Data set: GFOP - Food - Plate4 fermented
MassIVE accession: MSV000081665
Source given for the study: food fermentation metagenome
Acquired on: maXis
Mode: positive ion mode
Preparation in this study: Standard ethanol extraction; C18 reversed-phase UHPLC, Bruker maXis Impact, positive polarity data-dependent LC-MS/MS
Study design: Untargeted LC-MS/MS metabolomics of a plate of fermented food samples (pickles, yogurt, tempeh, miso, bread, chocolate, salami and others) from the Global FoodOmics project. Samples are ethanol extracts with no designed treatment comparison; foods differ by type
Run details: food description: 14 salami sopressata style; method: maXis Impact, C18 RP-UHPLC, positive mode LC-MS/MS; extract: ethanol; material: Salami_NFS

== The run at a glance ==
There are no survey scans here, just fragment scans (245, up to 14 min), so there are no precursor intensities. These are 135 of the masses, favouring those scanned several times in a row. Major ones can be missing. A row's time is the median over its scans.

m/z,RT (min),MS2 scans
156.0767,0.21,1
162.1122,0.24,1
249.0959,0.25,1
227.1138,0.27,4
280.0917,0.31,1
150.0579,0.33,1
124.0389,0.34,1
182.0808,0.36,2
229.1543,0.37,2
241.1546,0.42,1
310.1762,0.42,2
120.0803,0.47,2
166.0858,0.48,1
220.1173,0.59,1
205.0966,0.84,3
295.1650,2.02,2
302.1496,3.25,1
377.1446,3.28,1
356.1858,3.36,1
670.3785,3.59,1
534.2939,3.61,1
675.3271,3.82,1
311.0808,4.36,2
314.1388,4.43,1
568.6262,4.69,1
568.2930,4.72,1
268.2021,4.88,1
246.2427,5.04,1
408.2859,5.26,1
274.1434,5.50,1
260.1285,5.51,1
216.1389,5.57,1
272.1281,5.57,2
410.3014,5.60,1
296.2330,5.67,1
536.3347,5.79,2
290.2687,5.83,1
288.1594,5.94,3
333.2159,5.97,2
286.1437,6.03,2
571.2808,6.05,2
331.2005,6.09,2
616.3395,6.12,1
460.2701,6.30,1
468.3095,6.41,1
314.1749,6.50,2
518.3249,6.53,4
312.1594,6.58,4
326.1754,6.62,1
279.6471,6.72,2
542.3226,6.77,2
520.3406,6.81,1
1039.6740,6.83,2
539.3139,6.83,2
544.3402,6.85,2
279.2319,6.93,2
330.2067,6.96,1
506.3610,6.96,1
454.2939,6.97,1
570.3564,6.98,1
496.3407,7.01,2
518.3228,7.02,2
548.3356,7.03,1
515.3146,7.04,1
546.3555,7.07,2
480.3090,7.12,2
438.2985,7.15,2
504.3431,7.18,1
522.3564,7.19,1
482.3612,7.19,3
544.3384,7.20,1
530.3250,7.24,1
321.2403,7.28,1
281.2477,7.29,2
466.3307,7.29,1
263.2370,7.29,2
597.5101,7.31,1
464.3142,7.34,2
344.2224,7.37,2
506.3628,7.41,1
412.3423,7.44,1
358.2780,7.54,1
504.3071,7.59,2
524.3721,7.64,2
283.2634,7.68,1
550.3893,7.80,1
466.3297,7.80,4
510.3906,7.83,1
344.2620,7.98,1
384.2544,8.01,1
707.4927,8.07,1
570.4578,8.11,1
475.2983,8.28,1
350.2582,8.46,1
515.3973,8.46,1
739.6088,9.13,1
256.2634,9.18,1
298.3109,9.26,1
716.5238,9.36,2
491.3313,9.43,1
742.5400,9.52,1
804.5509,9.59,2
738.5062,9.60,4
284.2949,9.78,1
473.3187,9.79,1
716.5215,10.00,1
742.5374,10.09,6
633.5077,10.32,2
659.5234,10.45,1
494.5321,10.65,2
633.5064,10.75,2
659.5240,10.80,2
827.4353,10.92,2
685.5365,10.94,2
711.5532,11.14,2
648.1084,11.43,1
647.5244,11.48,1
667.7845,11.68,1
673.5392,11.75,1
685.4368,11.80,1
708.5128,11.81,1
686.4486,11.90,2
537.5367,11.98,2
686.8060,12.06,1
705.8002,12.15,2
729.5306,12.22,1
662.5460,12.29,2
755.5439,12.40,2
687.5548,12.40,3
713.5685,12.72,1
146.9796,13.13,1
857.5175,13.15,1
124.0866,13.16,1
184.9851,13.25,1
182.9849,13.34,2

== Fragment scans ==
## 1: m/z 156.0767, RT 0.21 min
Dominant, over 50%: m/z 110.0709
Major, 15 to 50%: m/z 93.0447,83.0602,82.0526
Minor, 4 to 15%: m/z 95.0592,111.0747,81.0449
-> [M+H]+ of histidine (C6H9N3O2); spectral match. NC(Cc1cnc[nH]1)C(=O)O No standard was run, so an isomer is possible. Class: Carboxylic acids and derivatives.
Assigned peaks:
110.0709 = C5H8N3+ histidine immonium
93.0447 = C5H5N2+
83.0602 = C4H7N2+ (*Cc1cnc[nH]1)

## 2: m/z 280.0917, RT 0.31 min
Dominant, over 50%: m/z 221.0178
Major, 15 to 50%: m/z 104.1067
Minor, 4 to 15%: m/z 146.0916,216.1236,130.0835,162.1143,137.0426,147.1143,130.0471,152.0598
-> Likely Glycero-3-phosphocholine, C[N+](C)(C)CCOP(=O)([O-])OCC(O)CO (C8H20NO6P, [M+Na]+). Class: Glycerophospholipids.
Assigned peaks:
221.0178 = C5H11NaO6P+ (*CCOP(=O)([O-])OCC(O)CO)
130.0471 = C3H9NNaO3+
104.1067 = C5H14NO+ choline
Ranked candidates for C8H20NO6P [M+Na]+:
Glycero-3-phosphocholine, C[N+](C)(C)CCOP(=O)([O-])OCC(O)CO, p=0.88
something else, p=0.12

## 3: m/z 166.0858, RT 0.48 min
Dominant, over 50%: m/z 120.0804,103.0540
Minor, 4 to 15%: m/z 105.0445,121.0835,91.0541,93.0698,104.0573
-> Putatively Phenylalanine (C9H11NO2, [M+H]+): NC(Cc1ccccc1)C(=O)O. Belongs to Organic acids and derivatives / Carboxylic acids and derivatives.
Assigned peaks:
120.0804 = C8H10N+ phenylalanine immonium
103.0540 = C8H7+
93.0698 = C7H9+ (*Cc1ccccc1)
91.0541 = C7H7+ benzyl/tropylium

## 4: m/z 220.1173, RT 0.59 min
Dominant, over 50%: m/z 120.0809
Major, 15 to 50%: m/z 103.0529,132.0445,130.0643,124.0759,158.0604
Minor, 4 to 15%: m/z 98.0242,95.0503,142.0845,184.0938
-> Likely pantothenic acid, CC(C)(CO)C(O)C(=O)NCCC(=O)O (C9H17NO5, [M+H]+).
Assigned peaks:
132.0445 = C8H6NO+
130.0643 = C9H8N+
124.0759 = C7H10NO+
120.0809 = C8H10N+
98.0242 = C4H4NO2+
Ranked candidates for C9H17NO5 [M+H]+:
pantothenic acid, CC(C)(CO)C(O)C(=O)NCCC(=O)O, p=0.86
something else, p=0.14

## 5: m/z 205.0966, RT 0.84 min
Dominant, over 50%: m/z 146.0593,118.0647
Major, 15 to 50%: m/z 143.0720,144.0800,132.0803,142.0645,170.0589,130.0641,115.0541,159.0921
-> Neutral formula C11H12N2O2 ([M+H]+); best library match Tryptophan, SMILES NC(Cc1c[nH]c2ccccc12)C(=O)O. (Indoles and derivatives).
Assigned peaks:
170.0589 = C11H8NO+
159.0921 = C10H11N2+ tryptophan immonium
146.0593 = C9H8NO+
144.0800 = C10H10N+
143.0720 = C10H9N+•
142.0645 = C10H8N+
132.0803 = C9H10N+ (*Cc1c[nH]c2ccccc12)
130.0641 = C9H8N+ indolylmethyl (quinolinium)
118.0647 = C8H8N+ (*c1c[nH]c2ccccc12)
115.0541 = C9H7+

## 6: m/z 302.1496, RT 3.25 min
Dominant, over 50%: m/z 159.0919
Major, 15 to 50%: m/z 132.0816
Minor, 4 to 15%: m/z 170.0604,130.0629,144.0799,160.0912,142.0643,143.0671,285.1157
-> [M+H]+ of C16H19N3O3; probably trp-pro, NC(Cc1c[nH]c2ccccc12)C(=O)N1CCCC1C(=O)O or a near isomer. Class: Carboxylic acids and derivatives.
Assigned peaks:
170.0604 = C11H8NO+
159.0919 = C10H11N2+
144.0799 = C10H10N+
142.0643 = C10H8N+

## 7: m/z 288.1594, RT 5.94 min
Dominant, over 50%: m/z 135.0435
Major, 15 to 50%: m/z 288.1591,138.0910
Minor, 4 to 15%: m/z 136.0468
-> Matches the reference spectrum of Piperanine. Formula C17H21NO3, ion [M+H]+, structure C1Oc2ccc(CCC=CC(=O)N3CCCCC3)cc2O1. Compound class: Organoheterocyclic compounds / Benzodioxoles.
Assigned peaks:
288.1591 = C17H22NO3+ (precursor)
138.0910 = C8H12NO+ (*C=CC(=O)N1CCCCC1)
135.0435 = C8H7O2+ methylenedioxybenzyl or methoxybenzoyl

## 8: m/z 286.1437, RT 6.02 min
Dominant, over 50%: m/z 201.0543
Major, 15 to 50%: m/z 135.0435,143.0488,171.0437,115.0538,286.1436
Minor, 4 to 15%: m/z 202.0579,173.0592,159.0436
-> C17H19NO3, seen as [M+H]+. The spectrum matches Piperine, O=C(C=CC=Cc1ccc2c(c1)OCO2)N1CCCCC1 (MSI level 2). (Alkaloids and derivatives).
Assigned peaks:
286.1436 = C17H20NO3+ (precursor)
201.0543 = C12H9O3+ (*C(=O)C=CC=Cc1ccc2c(c1)OCO2)
173.0592 = C11H9O2+ (*C=CC=Cc1ccc2c(c1)OCO2)
171.0437 = C11H7O2+
159.0436 = C10H7O2+
143.0488 = C10H7O+
135.0435 = C8H7O2+
115.0538 = C9H7+

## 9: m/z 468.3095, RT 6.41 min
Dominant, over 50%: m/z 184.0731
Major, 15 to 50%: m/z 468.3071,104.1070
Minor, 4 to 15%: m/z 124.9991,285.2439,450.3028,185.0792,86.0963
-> Level 3: LPC 14:0 | C22H46NO7P | [M+H]+.
Assigned peaks:
468.3071 = C22H47NO7P+ (precursor)
184.0731 = C5H15NO4P+
124.9991 = C2H6O4P+
104.1070 = C5H14NO+
86.0963 = C5H12N+

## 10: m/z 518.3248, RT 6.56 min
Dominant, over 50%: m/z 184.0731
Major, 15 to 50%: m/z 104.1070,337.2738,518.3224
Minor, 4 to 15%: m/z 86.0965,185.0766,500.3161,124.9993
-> [M+H]+ of LPC 18:3, C26H48NO7P (rule-based lipid annotation). The chain is known only by its carbons and double bonds.
Assigned peaks:
518.3224 = C26H49NO7P+ (precursor)
337.2738 = C21H37O3+
184.0731 = C5H15NO4P+
124.9993 = C2H6O4P+
104.1070 = C5H14NO+
86.0965 = C5H12N+

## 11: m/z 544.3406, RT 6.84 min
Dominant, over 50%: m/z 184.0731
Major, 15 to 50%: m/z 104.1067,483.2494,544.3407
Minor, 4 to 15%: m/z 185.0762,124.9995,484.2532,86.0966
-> Probably LPC 20:4, C28H50NO7P, as [M+H]+.
Assigned peaks:
544.3407 = C28H51NO7P+ (precursor)
184.0731 = C5H15NO4P+
124.9995 = C2H6O4P+
104.1067 = C5H14NO+
86.0966 = C5H12N+

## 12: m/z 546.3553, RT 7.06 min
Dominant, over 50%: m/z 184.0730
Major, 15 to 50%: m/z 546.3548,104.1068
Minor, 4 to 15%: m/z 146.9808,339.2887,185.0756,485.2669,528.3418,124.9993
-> Probably LPC 20:3, C28H52NO7P, as [M+H]+.
Assigned peaks:
546.3548 = C28H53NO7P+ (precursor)
528.3418 = C28H51NO6P+
339.2887 = C21H39O3+
184.0730 = C5H15NO4P+
124.9993 = C2H6O4P+
104.1068 = C5H14NO+

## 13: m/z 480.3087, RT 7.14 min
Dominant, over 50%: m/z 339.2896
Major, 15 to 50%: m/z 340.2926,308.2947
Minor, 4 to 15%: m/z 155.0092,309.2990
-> [M+H]+ of LPE 18:1, C23H46NO7P (rule-based lipid annotation). The chain is known only by its carbons and double bonds.
Assigned peaks:
339.2896 = C21H39O3+
308.2947 = C20H38NO+
155.0092 = C3H8O5P+

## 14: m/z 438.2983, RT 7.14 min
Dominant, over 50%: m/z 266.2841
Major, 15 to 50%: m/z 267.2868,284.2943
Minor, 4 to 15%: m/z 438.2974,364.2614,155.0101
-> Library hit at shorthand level: LPE O-16:1 | C21H44NO6P | [M+H]+. Class: ether lysophosphatidylethanolamine.
Assigned peaks:
438.2974 = C21H45NO6P+ (precursor)
364.2614 = C18H39NO4P+
284.2943 = C18H38NO+
266.2841 = C18H36N+
155.0101 = C3H8O5P+

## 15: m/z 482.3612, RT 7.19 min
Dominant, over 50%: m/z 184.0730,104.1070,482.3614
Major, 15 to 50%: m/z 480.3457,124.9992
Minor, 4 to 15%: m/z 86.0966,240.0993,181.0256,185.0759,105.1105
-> Tentative: LPC O-16:0 (C24H52NO6P, [M+H]+). Belongs to ether lysophosphatidylcholine.
Assigned peaks:
482.3614 = C24H53NO6P+ (precursor)
184.0730 = C5H15NO4P+
124.9992 = C2H6O4P+
104.1070 = C5H14NO+
86.0966 = C5H12N+

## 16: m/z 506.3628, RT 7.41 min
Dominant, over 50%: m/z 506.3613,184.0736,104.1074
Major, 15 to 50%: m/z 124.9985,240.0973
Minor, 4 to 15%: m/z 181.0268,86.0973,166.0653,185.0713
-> Lipid LPC O-18:2 (C26H52NO6P, [M+H]+); chains and positions are not fixed.
Assigned peaks:
506.3613 = C26H53NO6P+ (precursor)
184.0736 = C5H15NO4P+
166.0653 = C12H8N+
104.1074 = C5H14NO+
86.0973 = C5H12N+

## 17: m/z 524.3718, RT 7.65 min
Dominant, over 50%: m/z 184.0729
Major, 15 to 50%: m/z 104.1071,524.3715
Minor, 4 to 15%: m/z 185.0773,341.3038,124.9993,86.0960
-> Lipid: LPC 18:0 (C26H54NO7P, [M+H]+).
Assigned peaks:
524.3715 = C26H55NO7P+ (precursor)
341.3038 = C21H41O3+
184.0729 = C5H15NO4P+
124.9993 = C2H6O4P+
104.1071 = C5H14NO+
86.0960 = C5H12N+

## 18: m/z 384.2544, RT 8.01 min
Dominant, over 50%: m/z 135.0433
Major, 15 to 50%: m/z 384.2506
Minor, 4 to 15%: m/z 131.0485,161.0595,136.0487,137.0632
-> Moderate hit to guineensine, CC(C)CNC(=O)C=CC=CCCCCCCC=Cc1ccc2c(c1)OCO2; C24H33NO3 as [M+H]+. The formula is firmer than the structure. Chain, branch and double-bond positions are not determined. (Benzodioxoles).
Assigned peaks:
384.2506 = C24H34NO3+ (precursor)
161.0595 = C10H9O2+
135.0433 = C8H7O2+
131.0485 = C9H7O+

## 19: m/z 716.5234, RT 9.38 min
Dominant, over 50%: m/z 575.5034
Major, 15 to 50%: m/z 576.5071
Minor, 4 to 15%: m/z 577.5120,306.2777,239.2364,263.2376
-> PE 34:2, C39H74NO8P, [M+H]+; phosphatidylethanolamine by its class-specific fragments.
Assigned peaks:
575.5034 = C37H67O4+
306.2777 = C20H36NO+
263.2376 = C18H31O+
239.2364 = C16H31O+

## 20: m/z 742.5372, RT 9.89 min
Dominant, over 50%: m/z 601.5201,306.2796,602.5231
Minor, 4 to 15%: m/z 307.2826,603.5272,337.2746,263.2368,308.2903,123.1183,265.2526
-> Lipid: PE 36:3 (C41H76NO8P, [M+H]+). Only the total of carbons and double bonds is known.
Assigned peaks:
602.5231 = C35H73NO4P+
601.5201 = C39H69O4+
337.2746 = C21H37O3+
306.2796 = C20H36NO+
265.2526 = C18H33O+
263.2368 = C18H31O+

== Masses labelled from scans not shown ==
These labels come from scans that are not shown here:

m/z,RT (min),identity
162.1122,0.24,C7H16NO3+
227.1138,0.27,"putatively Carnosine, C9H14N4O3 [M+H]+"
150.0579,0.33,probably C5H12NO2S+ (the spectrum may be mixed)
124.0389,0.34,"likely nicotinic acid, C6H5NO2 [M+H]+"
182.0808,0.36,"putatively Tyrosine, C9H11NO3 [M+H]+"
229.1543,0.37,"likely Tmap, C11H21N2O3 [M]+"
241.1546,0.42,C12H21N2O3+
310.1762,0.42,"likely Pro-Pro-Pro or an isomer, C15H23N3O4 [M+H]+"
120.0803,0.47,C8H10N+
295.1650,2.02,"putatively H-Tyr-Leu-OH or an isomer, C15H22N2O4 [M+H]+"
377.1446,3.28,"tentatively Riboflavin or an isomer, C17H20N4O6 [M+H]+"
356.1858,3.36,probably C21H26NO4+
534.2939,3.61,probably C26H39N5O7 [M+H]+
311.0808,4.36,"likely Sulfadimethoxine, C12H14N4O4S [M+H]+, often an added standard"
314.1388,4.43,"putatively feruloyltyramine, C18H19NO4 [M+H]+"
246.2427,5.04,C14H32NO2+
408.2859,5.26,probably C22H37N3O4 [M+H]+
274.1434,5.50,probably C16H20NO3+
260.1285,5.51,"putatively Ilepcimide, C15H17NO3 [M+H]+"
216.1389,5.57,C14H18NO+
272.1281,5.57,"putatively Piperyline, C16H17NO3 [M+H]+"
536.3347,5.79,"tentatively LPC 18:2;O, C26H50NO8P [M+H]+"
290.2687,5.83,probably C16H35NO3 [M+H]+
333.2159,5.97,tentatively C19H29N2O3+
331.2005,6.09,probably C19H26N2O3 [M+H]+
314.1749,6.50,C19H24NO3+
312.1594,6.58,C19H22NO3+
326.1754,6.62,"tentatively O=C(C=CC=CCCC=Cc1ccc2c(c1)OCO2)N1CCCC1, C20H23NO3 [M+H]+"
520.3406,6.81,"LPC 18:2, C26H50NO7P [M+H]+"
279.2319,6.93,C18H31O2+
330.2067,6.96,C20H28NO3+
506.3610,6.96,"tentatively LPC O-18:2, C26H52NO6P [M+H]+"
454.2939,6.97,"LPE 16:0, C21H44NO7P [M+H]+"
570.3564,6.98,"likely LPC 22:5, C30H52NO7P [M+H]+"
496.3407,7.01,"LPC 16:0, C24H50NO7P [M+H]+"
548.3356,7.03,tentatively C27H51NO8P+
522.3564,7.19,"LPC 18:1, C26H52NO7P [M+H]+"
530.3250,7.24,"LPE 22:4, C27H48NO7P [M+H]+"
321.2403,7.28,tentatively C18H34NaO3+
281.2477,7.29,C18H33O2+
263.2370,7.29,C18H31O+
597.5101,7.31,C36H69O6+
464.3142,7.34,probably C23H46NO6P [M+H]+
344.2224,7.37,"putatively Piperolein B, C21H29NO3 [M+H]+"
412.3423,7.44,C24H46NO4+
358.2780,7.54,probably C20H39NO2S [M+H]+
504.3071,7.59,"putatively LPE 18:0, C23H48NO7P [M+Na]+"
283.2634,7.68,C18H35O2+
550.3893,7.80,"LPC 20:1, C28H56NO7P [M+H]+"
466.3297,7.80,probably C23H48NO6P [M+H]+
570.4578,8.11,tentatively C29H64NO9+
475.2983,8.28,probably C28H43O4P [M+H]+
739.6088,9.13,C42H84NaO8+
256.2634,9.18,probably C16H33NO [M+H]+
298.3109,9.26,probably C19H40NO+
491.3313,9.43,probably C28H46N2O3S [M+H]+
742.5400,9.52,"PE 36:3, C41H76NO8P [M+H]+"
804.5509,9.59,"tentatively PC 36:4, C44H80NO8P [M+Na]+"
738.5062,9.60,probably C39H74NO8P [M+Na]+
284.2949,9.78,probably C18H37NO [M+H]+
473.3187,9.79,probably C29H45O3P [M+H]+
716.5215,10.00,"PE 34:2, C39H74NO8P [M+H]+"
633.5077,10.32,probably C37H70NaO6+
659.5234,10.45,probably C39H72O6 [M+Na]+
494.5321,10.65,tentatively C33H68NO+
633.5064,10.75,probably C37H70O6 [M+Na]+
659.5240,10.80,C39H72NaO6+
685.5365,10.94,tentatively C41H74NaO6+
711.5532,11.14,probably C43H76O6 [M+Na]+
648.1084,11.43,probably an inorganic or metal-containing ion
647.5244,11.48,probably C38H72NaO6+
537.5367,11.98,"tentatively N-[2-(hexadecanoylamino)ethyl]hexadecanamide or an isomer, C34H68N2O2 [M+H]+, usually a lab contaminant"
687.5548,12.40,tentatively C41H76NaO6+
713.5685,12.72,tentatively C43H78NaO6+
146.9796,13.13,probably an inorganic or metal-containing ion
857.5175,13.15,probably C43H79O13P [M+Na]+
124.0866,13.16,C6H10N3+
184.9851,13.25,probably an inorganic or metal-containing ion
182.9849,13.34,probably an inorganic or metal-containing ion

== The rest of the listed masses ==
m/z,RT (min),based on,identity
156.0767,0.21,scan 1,"putatively histidine, C6H9N3O2 [M+H]+"
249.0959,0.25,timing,probably [M+Na]+ of the molecule that gives 227.1138 (putatively Carnosine)
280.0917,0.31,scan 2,"likely Glycero-3-phosphocholine, C8H20NO6P [M+Na]+"
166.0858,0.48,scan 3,"putatively Phenylalanine, C9H11NO2 [M+H]+"
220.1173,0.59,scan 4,"likely pantothenic acid, C9H17NO5 [M+H]+"
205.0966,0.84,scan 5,"putatively Tryptophan, C11H12N2O2 [M+H]+"
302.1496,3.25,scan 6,"likely trp-pro or an isomer, C16H19N3O3 [M+H]+"
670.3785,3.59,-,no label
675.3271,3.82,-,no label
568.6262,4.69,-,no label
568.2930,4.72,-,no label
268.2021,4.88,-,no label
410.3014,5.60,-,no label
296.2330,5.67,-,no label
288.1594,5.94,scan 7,"putatively Piperanine, C17H21NO3 [M+H]+"
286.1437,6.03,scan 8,"putatively Piperine, C17H19NO3 [M+H]+"
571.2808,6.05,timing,probably [2M+H]+ of the molecule that gives 286.1437 (putatively Piperine)
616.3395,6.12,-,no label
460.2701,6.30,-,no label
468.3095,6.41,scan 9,"LPC 14:0, C22H46NO7P [M+H]+"
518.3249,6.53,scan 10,"LPC 18:3, C26H48NO7P [M+H]+"
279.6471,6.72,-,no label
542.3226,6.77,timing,probably [M+Na]+ of the molecule that gives 520.3406 (LPC 18:2)
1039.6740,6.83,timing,probably [2M+H]+ of the molecule that gives 520.3406 (LPC 18:2)
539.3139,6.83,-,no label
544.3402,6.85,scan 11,"likely LPC 20:4, C28H50NO7P [M+H]+"
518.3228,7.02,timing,probably [M+Na]+ of the molecule that gives 496.3407 (LPC 16:0)
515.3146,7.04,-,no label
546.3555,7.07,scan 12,"likely LPC 20:3, C28H52NO7P [M+H]+"
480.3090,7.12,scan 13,"LPE 18:1, C23H46NO7P [M+H]+"
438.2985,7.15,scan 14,"putatively LPE O-16:1, C21H44NO6P [M+H]+"
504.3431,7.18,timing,probably [M+Na]+ of the molecule that gives 482.3612 (tentatively LPC O-16:0 or an isomer)
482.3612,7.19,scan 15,"tentatively LPC O-16:0 or an isomer, C24H52NO6P [M+H]+"
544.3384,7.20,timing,probably [M+Na]+ of the molecule that gives 522.3564 (LPC 18:1)
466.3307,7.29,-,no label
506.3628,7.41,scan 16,"LPC O-18:2, C26H52NO6P [M+H]+"
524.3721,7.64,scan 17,"LPC 18:0, C26H54NO7P [M+H]+"
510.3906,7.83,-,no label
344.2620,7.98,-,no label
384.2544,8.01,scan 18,"tentatively guineensine or an isomer, C24H33NO3 [M+H]+"
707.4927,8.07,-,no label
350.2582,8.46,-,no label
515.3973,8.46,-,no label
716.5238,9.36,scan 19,"PE 34:2, C39H74NO8P [M+H]+"
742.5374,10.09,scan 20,"PE 36:3, C41H76NO8P [M+H]+"
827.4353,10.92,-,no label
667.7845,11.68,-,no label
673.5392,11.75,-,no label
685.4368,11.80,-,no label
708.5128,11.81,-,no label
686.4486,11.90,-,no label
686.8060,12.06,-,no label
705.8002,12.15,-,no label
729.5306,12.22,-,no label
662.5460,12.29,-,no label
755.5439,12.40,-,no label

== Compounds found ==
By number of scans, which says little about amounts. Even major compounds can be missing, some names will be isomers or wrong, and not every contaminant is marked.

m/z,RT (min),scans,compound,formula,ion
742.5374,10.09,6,PE 36:3,C41H76NO8P,[M+H]+
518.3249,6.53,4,LPC 18:3,C26H48NO7P,[M+H]+
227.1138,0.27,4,putatively Carnosine,C9H14N4O3,[M+H]+
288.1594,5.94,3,putatively Piperanine,C17H21NO3,[M+H]+
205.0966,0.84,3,putatively Tryptophan,C11H12N2O2,[M+H]+
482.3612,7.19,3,tentatively LPC O-16:0 or an isomer,C24H52NO6P,[M+H]+
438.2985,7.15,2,putatively LPE O-16:1,C21H44NO6P,[M+H]+
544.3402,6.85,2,likely LPC 20:4,C28H50NO7P,[M+H]+
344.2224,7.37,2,putatively Piperolein B,C21H29NO3,[M+H]+
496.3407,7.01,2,LPC 16:0,C24H50NO7P,[M+H]+
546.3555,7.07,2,likely LPC 20:3,C28H52NO7P,[M+H]+
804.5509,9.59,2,tentatively PC 36:4,C44H80NO8P,[M+Na]+
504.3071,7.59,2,putatively LPE 18:0,C23H48NO7P,[M+Na]+
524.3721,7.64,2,LPC 18:0,C26H54NO7P,[M+H]+
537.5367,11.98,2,"tentatively N-[2-(hexadecanoylamino)ethyl]hexadecanamide or an isomer, usually a lab contaminant",C34H68N2O2,[M+H]+
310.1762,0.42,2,likely Pro-Pro-Pro or an isomer,C15H23N3O4,[M+H]+
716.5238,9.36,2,PE 34:2,C39H74NO8P,[M+H]+
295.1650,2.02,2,putatively H-Tyr-Leu-OH or an isomer,C15H22N2O4,[M+H]+
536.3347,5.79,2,tentatively LPC 18:2;O,C26H50NO8P,[M+H]+
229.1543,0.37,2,likely Tmap,C11H21N2O3,[M]+
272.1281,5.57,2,putatively Piperyline,C16H17NO3,[M+H]+
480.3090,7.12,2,LPE 18:1,C23H46NO7P,[M+H]+
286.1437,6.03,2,putatively Piperine,C17H19NO3,[M+H]+
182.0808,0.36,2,putatively Tyrosine,C9H11NO3,[M+H]+
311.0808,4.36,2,"likely Sulfadimethoxine, often an added standard",C12H14N4O4S,[M+H]+
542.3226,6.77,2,LPC 18:2,C26H50NO7P,probably [M+Na]+
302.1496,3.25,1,likely trp-pro or an isomer,C16H19N3O3,[M+H]+
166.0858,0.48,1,putatively Phenylalanine,C9H11NO2,[M+H]+
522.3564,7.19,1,LPC 18:1,C26H52NO7P,[M+H]+
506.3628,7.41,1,LPC O-18:2,C26H52NO6P,[M+H]+
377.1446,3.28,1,tentatively Riboflavin or an isomer,C17H20N4O6,[M+H]+
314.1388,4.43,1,putatively feruloyltyramine,C18H19NO4,[M+H]+
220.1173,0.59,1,likely pantothenic acid,C9H17NO5,[M+H]+
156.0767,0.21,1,putatively histidine,C6H9N3O2,[M+H]+
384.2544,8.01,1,tentatively guineensine or an isomer,C24H33NO3,[M+H]+
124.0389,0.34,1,likely nicotinic acid,C6H5NO2,[M+H]+
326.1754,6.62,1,tentatively O=C(C=CC=CCCC=Cc1ccc2c(c1)OCO2)N1CCCC1,C20H23NO3,[M+H]+
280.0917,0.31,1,likely Glycero-3-phosphocholine,C8H20NO6P,[M+Na]+
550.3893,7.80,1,LPC 20:1,C28H56NO7P,[M+H]+
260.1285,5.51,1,putatively Ilepcimide,C15H17NO3,[M+H]+
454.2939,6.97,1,LPE 16:0,C21H44NO7P,[M+H]+
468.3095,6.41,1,LPC 14:0,C22H46NO7P,[M+H]+
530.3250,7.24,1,LPE 22:4,C27H48NO7P,[M+H]+
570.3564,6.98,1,likely LPC 22:5,C30H52NO7P,[M+H]+